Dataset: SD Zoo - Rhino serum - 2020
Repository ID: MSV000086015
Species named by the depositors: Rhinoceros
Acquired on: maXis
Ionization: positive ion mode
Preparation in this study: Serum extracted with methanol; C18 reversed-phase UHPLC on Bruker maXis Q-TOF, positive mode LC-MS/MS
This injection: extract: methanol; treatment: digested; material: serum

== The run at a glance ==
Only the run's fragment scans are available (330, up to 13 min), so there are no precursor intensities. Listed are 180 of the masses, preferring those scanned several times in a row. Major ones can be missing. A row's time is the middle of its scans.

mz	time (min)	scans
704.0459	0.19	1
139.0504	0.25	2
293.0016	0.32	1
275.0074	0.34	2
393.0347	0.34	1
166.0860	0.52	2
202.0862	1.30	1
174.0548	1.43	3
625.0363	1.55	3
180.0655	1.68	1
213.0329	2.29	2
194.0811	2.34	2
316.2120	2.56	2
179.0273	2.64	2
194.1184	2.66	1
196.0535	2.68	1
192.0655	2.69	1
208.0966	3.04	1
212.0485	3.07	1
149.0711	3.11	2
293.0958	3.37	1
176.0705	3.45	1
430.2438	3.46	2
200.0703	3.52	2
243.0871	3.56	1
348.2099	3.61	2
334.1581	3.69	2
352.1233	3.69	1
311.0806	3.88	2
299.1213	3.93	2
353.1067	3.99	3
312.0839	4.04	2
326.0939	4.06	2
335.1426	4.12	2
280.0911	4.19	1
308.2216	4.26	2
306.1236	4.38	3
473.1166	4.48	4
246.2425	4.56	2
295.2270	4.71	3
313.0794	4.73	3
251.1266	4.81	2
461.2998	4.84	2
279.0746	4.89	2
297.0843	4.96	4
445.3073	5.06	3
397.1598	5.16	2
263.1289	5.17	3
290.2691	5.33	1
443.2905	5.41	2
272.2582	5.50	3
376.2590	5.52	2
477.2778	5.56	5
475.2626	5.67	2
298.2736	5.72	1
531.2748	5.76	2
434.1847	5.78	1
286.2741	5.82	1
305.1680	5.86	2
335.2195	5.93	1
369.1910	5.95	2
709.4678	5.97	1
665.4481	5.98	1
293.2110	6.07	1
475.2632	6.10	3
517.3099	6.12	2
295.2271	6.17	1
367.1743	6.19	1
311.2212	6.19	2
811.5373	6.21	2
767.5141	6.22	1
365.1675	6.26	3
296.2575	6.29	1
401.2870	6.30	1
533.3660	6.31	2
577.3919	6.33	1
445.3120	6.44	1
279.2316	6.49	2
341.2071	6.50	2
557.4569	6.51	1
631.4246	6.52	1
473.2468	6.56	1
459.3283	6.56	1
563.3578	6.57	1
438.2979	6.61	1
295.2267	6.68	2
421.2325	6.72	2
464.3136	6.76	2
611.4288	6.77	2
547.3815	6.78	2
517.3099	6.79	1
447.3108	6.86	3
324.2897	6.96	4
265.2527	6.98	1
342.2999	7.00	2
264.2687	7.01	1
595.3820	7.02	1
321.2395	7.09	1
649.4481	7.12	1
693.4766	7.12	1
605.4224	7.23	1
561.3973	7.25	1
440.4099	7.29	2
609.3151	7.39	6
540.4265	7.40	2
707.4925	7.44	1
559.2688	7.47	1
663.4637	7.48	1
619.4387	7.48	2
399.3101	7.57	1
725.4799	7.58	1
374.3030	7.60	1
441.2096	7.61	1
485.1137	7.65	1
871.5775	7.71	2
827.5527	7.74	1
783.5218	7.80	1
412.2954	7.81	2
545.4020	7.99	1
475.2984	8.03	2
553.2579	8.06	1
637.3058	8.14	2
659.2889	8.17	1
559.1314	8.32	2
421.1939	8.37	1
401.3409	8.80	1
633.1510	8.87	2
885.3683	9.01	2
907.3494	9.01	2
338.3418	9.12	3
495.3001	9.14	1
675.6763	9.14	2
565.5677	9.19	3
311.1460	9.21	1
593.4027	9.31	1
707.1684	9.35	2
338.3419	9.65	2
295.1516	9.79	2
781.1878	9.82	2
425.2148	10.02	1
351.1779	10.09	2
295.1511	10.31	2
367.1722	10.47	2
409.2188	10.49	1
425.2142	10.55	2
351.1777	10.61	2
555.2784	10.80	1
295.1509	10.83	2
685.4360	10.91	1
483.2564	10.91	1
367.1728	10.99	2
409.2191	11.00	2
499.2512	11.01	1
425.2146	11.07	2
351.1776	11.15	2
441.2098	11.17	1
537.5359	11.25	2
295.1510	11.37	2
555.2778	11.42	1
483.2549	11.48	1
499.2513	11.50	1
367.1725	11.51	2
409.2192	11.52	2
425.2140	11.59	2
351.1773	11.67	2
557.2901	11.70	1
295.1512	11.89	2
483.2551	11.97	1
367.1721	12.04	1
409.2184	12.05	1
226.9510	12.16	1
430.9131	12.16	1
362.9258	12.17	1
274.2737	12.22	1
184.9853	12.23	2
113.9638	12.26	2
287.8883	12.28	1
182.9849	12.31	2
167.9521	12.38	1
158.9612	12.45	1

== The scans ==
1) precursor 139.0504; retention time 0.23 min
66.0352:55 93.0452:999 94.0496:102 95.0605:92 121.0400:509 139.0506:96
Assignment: [M+H]+, C6H6N2O2, O=C(O)C=Cc1c[nH]cn1, Urocanic acid [level 2]. Belongs to Azoles.
Assigned peaks:
  139.0506 C6H7N2O2+ (precursor)
  121.0400 C6H5N2O+ loss of H2O
  95.0605 C5H7N2+ loss of CO2
  93.0452 C5H5N2+ loss of CH2O2

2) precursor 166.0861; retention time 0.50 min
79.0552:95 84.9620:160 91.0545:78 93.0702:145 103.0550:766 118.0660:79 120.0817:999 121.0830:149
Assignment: [M+H]+, C9H11NO2, O=C(O)C(N)Cc1ccccc1, Phenylalanine [level 2] No standard was run, so an isomer is possible. Belongs to Carboxylic acids and derivatives.
Assigned peaks:
  120.0817 C8H10N+ phenylalanine immonium
  103.0550 C8H7+ loss of CH5NO2
  93.0702 C7H9+ from *Cc1ccccc1
  91.0545 C7H7+ benzyl/tropylium
  79.0552 C6H7+ from *c1ccccc1

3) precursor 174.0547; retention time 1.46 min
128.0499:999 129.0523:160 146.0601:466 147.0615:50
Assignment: [M+H]+ of C10H7NO2; best candidate, uncertain: 2-quinolinecarboxylic acid, O=C(O)c1ccc2ccccc2n1.
Assigned peaks:
  146.0601 C9H8NO+ loss of CO
  128.0499 C9H6N+ loss of CH2O2
Chance of each structure for C10H7NO2 [M+H]+:
  2-quinolinecarboxylic acid, O=C(O)c1ccc2ccccc2n1 64%
  something else 36%

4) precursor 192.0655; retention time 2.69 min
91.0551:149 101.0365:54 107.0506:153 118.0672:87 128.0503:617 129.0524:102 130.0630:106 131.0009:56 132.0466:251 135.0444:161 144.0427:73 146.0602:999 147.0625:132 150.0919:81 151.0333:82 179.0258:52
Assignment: [M+H]+ of C10H9NO3; best candidate, uncertain: (2-oxo-2,3-dihydro-1H-indol-3-yl)acetic acid, O=C(O)CC1C(O)=Nc2ccccc21. Class: Indoles and derivatives. This scan alone may not settle the call.
Assigned peaks:
  146.0602 C9H8NO+ loss of CH2O2
  135.0444 C8H7O2+ loss of C2H3NO
  128.0503 C9H6N+ loss of CH2O2 + H2O
  91.0551 C7H7+
Chance of each structure for C10H9NO3 [M+H]+:
  (2-oxo-2,3-dihydro-1H-indol-3-yl)acetic acid, O=C(O)CC1C(O)=Nc2ccccc21 59%
  3-(2-hydroxyacetyl)-1,3-dihydroindol-2-one, O=C(CO)C1C(=O)Nc2ccccc21 8%
  something else 33%

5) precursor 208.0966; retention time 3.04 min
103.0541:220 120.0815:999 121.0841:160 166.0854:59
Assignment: [M+H]+ of C11H13NO3; best candidate, uncertain: N-acetylphenylalanine, CC(=O)NC(Cc1ccccc1)C(=O)O. The call may need more than this one scan.
Assigned peaks:
  120.0815 C8H10N+ loss of C3H4O3
  103.0541 C8H7+
Chance of each structure for C11H13NO3 [M+H]+:
  N-acetylphenylalanine, CC(=O)NC(Cc1ccccc1)C(=O)O 52%
  something else 48%

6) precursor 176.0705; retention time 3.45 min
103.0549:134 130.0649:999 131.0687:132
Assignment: [M+H]+ of C10H9NO2, probably Indole-3-acetic acid, O=C(O)Cc1c[nH]c2ccccc12. Class: Indoles and derivatives.
Assigned peaks:
  130.0649 C9H8N+ indolylmethyl (quinolinium)
  103.0549 C8H7+ loss of C2H3NO2
Chance of each structure for C10H9NO2 [M+H]+:
  Indole-3-acetic acid, O=C(O)Cc1c[nH]c2ccccc12 71%
  something else 29%

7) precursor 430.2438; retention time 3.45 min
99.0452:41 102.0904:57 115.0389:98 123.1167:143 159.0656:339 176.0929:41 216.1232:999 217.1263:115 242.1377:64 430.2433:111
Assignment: [M+H]+ of C21H35NO8, probably COC(=O)CCC(=O)OCCN1C(C)(C)CC(OC(=O)CCC(=O)OC)CC1(C)C. Class: Carboxylic acids and derivatives.
Assigned peaks:
  430.2433 C21H36NO8+ (precursor)
  216.1232 C10H18NO4+
  176.0929 C7H14NO4+
  159.0656 C7H11O4+ from *CCOC(=O)CCC(=O)OC
  123.1167 C9H15+
  115.0389 C5H7O3+ from *C(=O)CCC(=O)OC
  99.0452 C5H7O2+
Chance of each structure for C21H35NO8 [M+H]+:
  COC(=O)CCC(=O)OCCN1C(C)(C)CC(OC(=O)CCC(=O)OC)CC1(C)C 78%
  something else 22%

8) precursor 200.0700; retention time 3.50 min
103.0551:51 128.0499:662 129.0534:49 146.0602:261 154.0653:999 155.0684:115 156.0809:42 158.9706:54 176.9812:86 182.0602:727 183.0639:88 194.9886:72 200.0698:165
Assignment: [M+H]+ of C12H9NO2, probably 3-quinolin-2-ylprop-2-enoic acid, O=C(O)C=Cc1ccc2ccccc2n1.
Assigned peaks:
  200.0698 C12H10NO2+ (precursor)
  182.0602 C12H8NO+ loss of H2O
  156.0809 C11H10N+ loss of CO2
  154.0653 C11H8N+ loss of CH2O2
  146.0602 C9H8NO+ loss of C3H2O
  128.0499 C9H6N+ from *c1ccc2ccccc2n1
  103.0551 C8H7+ loss of C4H3NO2
Chance of each structure for C12H9NO2 [M+H]+:
  3-quinolin-2-ylprop-2-enoic acid, O=C(O)C=Cc1ccc2ccccc2n1 74%
  something else 26%

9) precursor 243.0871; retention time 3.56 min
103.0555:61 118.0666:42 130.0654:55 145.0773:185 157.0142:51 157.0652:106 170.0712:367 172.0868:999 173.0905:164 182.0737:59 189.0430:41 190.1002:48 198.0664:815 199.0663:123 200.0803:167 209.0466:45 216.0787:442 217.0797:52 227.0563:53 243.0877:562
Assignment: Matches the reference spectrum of lumichrome. Formula C12H10N4O2, ion [M+H]+, structure Cc1cc2nc3[nH]c(=O)[nH]c(=O)c3nc2cc1C. Regioisomers cannot be ruled out by MS2. (Organoheterocyclic compounds / Pteridines and derivatives).
Assigned peaks:
  243.0877 C12H11N4O2+ (precursor)
  198.0664 C11H8N3O+ loss of CH3NO
  172.0868 C10H10N3+ loss of C2HNO2
  170.0712 C10H8N3+ loss of C2H3NO2
  130.0654 C9H8N+

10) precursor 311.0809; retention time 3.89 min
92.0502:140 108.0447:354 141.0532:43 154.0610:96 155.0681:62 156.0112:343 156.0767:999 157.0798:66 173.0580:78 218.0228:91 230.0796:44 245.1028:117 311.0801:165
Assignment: [M+H]+ of C12H14N4O4S, probably Sulfadimethoxine, COc1cc(NS(=O)(=O)c2ccc(N)cc2)nc(OC)n1. Class: Benzene and substituted derivatives.
Assigned peaks:
  311.0801 C12H15N4O4S+ (precursor)
  245.1028 C12H13N4O2+ loss of H2O2S
  218.0228 C6H8N3O4S+ from *S(=O)(=O)Nc1cc(OC)nc(OC)n1
  156.0767 C6H10N3O2+ from *Nc1cc(OC)nc(OC)n1
  156.0112 C6H6NO2S+ from *S(=O)(=O)c1ccc(N)cc1
  154.0610 C6H8N3O2+ from *Nc1cc(OC)nc(OC)n1
  108.0447 C6H6NO+
  92.0502 C6H6N+ from *c1ccc(N)cc1
Chance of each structure for C12H14N4O4S [M+H]+:
  Sulfadimethoxine, COc1cc(NS(=O)(=O)c2ccc(N)cc2)nc(OC)n1 79%
  sulphamoprine, COc1cc(OC)nc(NS(=O)(=O)c2ccc(N)cc2)n1 9%
  Sulfadoxine, COc1ncnc(NS(=O)(=O)c2ccc(N)cc2)c1OC 5%
  something else 7%

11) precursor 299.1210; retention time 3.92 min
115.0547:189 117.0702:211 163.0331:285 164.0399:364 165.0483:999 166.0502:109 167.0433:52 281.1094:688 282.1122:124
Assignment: [M+H]+ of C17H18N2OS; best candidate, uncertain: Cc1ccc2nc(SCC(C)(O)c3ccccc3)[nH]c2c1. Class: Benzimidazoles.
Assigned peaks:
  165.0483 C8H9N2S+
  164.0399 C8H8N2S+•
  163.0331 C8H7N2S+
  117.0702 C9H9+
  115.0547 C9H7+
Chance of each structure for C17H18N2OS [M+H]+:
  Cc1ccc2nc(SCC(C)(O)c3ccccc3)[nH]c2c1 64%
  something else 36%

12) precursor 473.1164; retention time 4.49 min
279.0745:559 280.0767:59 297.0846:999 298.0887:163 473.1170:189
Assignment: Likely formula C20H19F3N2O8 ([M+H]+, ion C20H20F3N2O8+).
Assigned peaks:
  473.1170 C20H20F3N2O8+ (precursor)
  297.0846 C14H12F3N2O2+

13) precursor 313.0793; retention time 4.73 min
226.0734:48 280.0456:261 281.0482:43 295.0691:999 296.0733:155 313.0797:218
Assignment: [M+H]+ of C14H11F3N2O3, probably 5-Hydroxyflunixin, Cc1c(Nc2ncc(O)cc2C(=O)O)cccc1C(F)(F)F. Class: Benzene and substituted derivatives.
Assigned peaks:
  313.0797 C14H12F3N2O3+ (precursor)
  295.0691 C14H10F3N2O2+ loss of H2O
  280.0456 C13H7F3N2O2+•
Chance of each structure for C14H11F3N2O3 [M+H]+:
  5-Hydroxyflunixin, Cc1c(Nc2ncc(O)cc2C(=O)O)cccc1C(F)(F)F 90%
  something else 10%

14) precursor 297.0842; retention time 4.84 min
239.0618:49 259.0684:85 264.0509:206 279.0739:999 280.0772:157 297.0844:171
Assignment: C14H11F3N2O2, seen as [M+H]+. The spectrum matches Flunixin, Cc1c(Nc2ncccc2C(=O)O)cccc1C(F)(F)F (MSI level 2). Regioisomers cannot be ruled out by MS2. (Benzenoids > Benzene and substituted derivatives).
Assigned peaks:
  297.0844 C14H12F3N2O2+ (precursor)
  279.0739 C14H10F3N2O+ loss of H2O
  264.0509 C13H7F3N2O+•
  239.0618 C11H9F2N2O2+ loss of C3H3F

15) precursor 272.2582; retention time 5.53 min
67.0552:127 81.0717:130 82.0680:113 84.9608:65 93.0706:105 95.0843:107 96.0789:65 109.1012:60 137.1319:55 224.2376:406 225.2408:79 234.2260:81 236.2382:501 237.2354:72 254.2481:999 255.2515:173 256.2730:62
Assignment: Likely formula C16H33NO2 ([M+H]+, ion C16H34NO2+).
Assigned peaks:
  254.2481 C16H32NO+ loss of H2O
  236.2382 C16H30N+ loss of 2 H2O
  224.2376 C15H30N+ loss of CH4O2
  137.1319 C10H17+
  109.1012 C8H13+
  93.0706 C7H9+
  67.0552 C5H7+

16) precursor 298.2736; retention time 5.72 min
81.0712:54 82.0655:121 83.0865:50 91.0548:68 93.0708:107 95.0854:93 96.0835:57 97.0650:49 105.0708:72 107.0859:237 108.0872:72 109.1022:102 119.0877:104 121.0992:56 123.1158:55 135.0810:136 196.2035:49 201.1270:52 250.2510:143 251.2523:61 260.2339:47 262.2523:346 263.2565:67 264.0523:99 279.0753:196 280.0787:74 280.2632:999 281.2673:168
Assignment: A weak lead: SPB 18:2;O2, C18H35NO2, [M+H]+.
Assigned peaks:
  280.2632 C18H34NO+ loss of H2O
  262.2523 C18H32N+ loss of 2 H2O
  135.0810 C9H11O+
  109.1022 C8H13+
  107.0859 C8H11+
  105.0708 C8H9+
  97.0650 C6H9O+
  95.0854 C7H11+
  93.0708 C7H9+
  91.0548 C7H7+
  83.0865 C6H11+
  82.0655 C5H8N+

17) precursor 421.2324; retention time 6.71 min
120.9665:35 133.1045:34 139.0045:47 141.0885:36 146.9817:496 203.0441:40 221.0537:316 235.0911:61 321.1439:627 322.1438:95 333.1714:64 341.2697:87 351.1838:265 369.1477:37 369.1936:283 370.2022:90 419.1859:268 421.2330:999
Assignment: [M+Na]+ of C18H39O7P: Tri(butoxyethyl)phosphate, CCCCOCCOP(=O)(OCCOCCCC)OCCOCCCC, or an isomer much like it.

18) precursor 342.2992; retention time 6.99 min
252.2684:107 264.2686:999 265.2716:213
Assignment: Likely the lipid Cer 20:1;O2 (C20H39NO3, [M+H]+).
Assigned peaks:
  264.2686 C18H34N+ loss of C2H6O3
  252.2684 C17H34N+ loss of C3H6O3

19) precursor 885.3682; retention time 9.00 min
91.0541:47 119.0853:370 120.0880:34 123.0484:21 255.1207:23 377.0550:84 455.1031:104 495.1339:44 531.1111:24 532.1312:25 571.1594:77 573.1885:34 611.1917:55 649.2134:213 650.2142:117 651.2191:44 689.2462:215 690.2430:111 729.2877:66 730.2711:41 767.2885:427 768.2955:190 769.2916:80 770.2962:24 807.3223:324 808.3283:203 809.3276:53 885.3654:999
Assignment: [M+H]+ of C53H58O8P2; best candidate, uncertain: CC(C)(c1ccccc1)c1ccc(OP2(=O)OCC3(CO2)COP(=O)(Oc2ccc(C(C)(C)c4ccccc4)cc2C(C)(C)c2ccccc2)OC3)c(C(C)(C)c2ccccc2)c1.
Assigned peaks:
  885.3654 C53H59O8P2+ (precursor)
  808.3283 C47H54O8P2+•
  807.3223 C47H53O8P2+ loss of C6H6
  650.2142 C42H36O3P2+•
  611.1917 C39H33O3P2+
  571.1594 C36H29O3P2+
  377.0550 C14H19O8P2+
  119.0853 C9H11+
  91.0541 C7H7+
Chance of each structure for C53H58O8P2 [M+H]+:
  CC(C)(c1ccccc1)c1ccc(OP2(=O)OCC3(CO2)COP(=O)(Oc2ccc(C(C)(C)c4ccccc4)cc2C(C)(C)c2ccccc2)OC3)c(C(C)(C)c2ccccc2)c1 54%
  something else 46%

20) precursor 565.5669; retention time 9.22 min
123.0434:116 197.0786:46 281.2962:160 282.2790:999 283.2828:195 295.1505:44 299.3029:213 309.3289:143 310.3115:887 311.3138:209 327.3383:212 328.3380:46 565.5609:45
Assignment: [M+H]+ of C36H72N2O2; probably N-[2-(hexadecanoylamino)ethyl]octadecanamide, CCCCCCCCCCCCCCCCCC(=O)NCCNC(=O)CCCCCCCCCCCCCCC or a near isomer. Class: Fatty Acyls. This scan alone may not settle the call.
Assigned peaks:
  327.3383 C20H43N2O+
  310.3115 C20H40NO+
  282.2790 C18H36NO+
  281.2962 C18H37N2+
  123.0434 C7H7O2+

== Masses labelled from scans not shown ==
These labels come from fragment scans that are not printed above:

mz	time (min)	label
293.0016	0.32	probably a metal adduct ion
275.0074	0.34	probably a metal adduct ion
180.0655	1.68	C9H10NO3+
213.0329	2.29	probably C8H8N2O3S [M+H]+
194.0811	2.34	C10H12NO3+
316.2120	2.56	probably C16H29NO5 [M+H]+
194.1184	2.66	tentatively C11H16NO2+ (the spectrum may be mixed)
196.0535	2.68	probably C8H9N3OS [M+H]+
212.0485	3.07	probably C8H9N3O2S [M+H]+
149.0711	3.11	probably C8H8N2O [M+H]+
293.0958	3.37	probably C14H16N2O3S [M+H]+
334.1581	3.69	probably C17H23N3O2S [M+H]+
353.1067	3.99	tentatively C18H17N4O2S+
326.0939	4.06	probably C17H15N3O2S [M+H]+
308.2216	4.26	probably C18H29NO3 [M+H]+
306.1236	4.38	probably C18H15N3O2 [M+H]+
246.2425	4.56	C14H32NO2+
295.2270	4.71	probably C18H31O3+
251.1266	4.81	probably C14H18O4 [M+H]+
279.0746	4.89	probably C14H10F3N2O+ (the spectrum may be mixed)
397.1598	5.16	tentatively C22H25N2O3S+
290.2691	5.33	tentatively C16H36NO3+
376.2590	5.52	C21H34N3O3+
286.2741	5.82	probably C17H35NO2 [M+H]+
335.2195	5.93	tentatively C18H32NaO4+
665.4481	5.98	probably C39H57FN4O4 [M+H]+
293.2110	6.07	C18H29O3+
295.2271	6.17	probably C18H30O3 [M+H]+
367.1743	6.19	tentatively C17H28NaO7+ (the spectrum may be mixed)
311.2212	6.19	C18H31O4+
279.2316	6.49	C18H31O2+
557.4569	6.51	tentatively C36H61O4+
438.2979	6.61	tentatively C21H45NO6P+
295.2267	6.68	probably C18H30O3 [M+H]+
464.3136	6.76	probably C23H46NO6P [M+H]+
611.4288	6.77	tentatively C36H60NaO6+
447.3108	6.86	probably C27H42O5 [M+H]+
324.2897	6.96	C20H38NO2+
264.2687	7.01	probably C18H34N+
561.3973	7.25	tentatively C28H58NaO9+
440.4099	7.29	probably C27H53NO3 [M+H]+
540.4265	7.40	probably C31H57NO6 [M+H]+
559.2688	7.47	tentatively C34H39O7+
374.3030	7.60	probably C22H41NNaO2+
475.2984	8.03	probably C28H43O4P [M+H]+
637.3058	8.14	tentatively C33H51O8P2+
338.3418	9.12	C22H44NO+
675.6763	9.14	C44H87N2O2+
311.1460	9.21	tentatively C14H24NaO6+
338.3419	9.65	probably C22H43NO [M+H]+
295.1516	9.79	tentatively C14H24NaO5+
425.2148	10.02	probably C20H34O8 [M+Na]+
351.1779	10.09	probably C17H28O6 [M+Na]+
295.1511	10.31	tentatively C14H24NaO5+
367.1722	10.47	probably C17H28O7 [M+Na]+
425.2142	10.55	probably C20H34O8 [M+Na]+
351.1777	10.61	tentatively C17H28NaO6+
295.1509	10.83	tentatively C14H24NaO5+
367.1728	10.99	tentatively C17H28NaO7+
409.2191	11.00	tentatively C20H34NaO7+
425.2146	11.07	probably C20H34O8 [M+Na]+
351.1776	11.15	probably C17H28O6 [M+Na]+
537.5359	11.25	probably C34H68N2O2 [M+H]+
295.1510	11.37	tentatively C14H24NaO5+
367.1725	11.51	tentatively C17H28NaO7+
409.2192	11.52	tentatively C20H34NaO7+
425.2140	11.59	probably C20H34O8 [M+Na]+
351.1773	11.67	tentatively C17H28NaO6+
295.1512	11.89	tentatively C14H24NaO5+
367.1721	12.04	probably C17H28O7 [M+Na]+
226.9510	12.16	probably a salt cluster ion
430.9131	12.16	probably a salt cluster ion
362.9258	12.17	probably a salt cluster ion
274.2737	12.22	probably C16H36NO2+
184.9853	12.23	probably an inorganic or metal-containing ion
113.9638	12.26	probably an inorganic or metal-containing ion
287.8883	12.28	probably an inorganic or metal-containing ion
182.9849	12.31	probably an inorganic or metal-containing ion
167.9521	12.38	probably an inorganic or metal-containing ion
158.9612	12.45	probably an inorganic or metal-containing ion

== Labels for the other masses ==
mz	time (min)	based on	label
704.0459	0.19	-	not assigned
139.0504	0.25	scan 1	putatively Urocanic acid, C6H6N2O2 [M+H]+
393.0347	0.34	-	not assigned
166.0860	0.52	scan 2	putatively Phenylalanine, C9H11NO2 [M+H]+
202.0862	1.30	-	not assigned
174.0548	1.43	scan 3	tentatively 2-quinolinecarboxylic acid, C10H7NO2 [M+H]+
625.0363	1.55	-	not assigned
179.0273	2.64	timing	probably [M+H-NH3]+ of the molecule that gives 196.0535 (C8H9N3OS)
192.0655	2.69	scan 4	tentatively (2-oxo-2,3-dihydro-1H-indol-3-yl)acetic acid, C10H9NO3 [M+H]+
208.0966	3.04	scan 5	tentatively N-acetylphenylalanine, C11H13NO3 [M+H]+
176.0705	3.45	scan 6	likely Indole-3-acetic acid, C10H9NO2 [M+H]+
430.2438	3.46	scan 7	likely COC(=O)CCC(=O)OCCN1C(C)(C)CC(OC(=O)CCC(=O)OC)CC1(C)C, C21H35NO8 [M+H]+, usually a lab contaminant
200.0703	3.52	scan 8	likely 3-quinolin-2-ylprop-2-enoic acid, C12H9NO2 [M+H]+
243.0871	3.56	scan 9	putatively lumichrome, C12H10N4O2 [M+H]+
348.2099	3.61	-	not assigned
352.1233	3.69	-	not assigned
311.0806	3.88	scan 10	likely Sulfadimethoxine, C12H14N4O4S [M+H]+, often an added standard
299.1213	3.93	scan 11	tentatively Cc1ccc2nc(SCC(C)(O)c3ccccc3)[nH]c2c1, C17H18N2OS [M+H]+
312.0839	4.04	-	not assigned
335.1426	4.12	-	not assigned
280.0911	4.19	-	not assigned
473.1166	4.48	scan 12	probably C20H19F3N2O8 [M+H]+
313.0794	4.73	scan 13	likely 5-Hydroxyflunixin, C14H11F3N2O3 [M+H]+
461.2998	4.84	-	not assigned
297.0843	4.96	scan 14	putatively Flunixin, C14H11F3N2O2 [M+H]+
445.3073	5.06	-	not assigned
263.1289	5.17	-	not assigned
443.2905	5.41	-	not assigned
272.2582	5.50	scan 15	probably C16H33NO2 [M+H]+
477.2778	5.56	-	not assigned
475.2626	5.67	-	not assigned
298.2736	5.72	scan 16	tentatively SPB 18:2;O2, C18H35NO2 [M+H]+
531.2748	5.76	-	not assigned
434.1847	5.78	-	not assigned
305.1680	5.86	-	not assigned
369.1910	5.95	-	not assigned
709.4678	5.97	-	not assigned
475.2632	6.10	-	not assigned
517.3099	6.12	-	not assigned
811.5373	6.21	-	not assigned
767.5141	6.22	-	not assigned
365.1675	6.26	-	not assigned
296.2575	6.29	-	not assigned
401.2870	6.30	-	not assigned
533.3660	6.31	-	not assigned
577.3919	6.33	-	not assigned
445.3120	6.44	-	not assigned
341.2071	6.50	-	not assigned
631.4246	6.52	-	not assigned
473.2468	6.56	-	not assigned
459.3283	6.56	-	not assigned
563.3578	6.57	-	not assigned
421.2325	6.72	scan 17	likely Tri(butoxyethyl)phosphate or an isomer, C18H39O7P [M+Na]+, usually a lab contaminant
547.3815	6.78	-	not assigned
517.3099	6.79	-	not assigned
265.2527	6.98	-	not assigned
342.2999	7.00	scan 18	likely Cer 20:1;O2, C20H39NO3 [M+H]+
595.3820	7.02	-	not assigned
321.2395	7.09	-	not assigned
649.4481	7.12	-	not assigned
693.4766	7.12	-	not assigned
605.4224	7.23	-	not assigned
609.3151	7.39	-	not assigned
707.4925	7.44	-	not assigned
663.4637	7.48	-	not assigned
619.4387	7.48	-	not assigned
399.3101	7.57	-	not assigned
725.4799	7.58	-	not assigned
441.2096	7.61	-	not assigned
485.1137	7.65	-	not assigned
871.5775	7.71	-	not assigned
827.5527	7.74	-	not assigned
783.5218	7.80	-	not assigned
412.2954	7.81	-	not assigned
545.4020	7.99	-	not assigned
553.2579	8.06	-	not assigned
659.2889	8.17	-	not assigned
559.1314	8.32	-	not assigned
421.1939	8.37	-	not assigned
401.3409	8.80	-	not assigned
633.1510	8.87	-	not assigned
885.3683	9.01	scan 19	tentatively CC(C)(c1ccccc1)c1ccc(OP2(=O)OCC3(CO2)COP(=O)(Oc2ccc(C(C)(C)c4ccccc4)cc2C(C)(C)c2ccccc2)OC3)c(C(C)(C)c2ccccc2)c1, C53H58O8P2 [M+H]+, usually a lab contaminant
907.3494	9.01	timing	probably [M+Na]+ of the molecule that gives 885.3683 (C53H58O8P2), usually a lab contaminant
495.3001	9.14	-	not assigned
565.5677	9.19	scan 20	likely N-[2-(hexadecanoylamino)ethyl]octadecanamide or an isomer, C36H72N2O2 [M+H]+, usually a lab contaminant
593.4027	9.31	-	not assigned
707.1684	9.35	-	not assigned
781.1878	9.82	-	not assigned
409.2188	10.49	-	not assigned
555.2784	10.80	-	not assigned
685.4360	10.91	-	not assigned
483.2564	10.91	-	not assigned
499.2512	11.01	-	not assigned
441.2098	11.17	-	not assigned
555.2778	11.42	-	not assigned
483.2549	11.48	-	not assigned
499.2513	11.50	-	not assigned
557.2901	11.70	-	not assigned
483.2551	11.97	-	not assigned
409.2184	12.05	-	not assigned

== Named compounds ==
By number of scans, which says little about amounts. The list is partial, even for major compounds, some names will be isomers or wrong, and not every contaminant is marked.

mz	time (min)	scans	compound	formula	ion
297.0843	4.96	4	putatively Flunixin	C14H11F3N2O2	[M+H]+
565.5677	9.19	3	likely N-[2-(hexadecanoylamino)ethyl]octadecanamide or an isomer, usually a lab contaminant	C36H72N2O2	[M+H]+
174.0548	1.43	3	tentatively 2-quinolinecarboxylic acid	C10H7NO2	[M+H]+
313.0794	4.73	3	likely 5-Hydroxyflunixin	C14H11F3N2O3	[M+H]+
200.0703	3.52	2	likely 3-quinolin-2-ylprop-2-enoic acid	C12H9NO2	[M+H]+
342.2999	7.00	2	likely Cer 20:1;O2	C20H39NO3	[M+H]+
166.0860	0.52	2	putatively Phenylalanine	C9H11NO2	[M+H]+
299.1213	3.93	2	tentatively Cc1ccc2nc(SCC(C)(O)c3ccccc3)[nH]c2c1	C17H18N2OS	[M+H]+
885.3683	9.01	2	tentatively CC(C)(c1ccccc1)c1ccc(OP2(=O)OCC3(CO2)COP(=O)(Oc2ccc(C(C)(C)c4ccccc4)cc2C(C)(C)c2ccccc2)OC3)c(C(C)(C)c2ccccc2)c1, usually a lab contaminant	C53H58O8P2	[M+H]+
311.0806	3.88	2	likely Sulfadimethoxine, often an added standard	C12H14N4O4S	[M+H]+
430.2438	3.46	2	likely COC(=O)CCC(=O)OCCN1C(C)(C)CC(OC(=O)CCC(=O)OC)CC1(C)C, usually a lab contaminant	C21H35NO8	[M+H]+
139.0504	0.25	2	putatively Urocanic acid	C6H6N2O2	[M+H]+
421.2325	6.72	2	likely Tri(butoxyethyl)phosphate or an isomer, usually a lab contaminant	C18H39O7P	[M+Na]+
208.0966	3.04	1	tentatively N-acetylphenylalanine	C11H13NO3	[M+H]+
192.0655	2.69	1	tentatively (2-oxo-2,3-dihydro-1H-indol-3-yl)acetic acid	C10H9NO3	[M+H]+
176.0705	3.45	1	likely Indole-3-acetic acid	C10H9NO2	[M+H]+
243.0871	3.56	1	putatively lumichrome	C12H10N4O2	[M+H]+
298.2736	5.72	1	tentatively SPB 18:2;O2	C18H35NO2	[M+H]+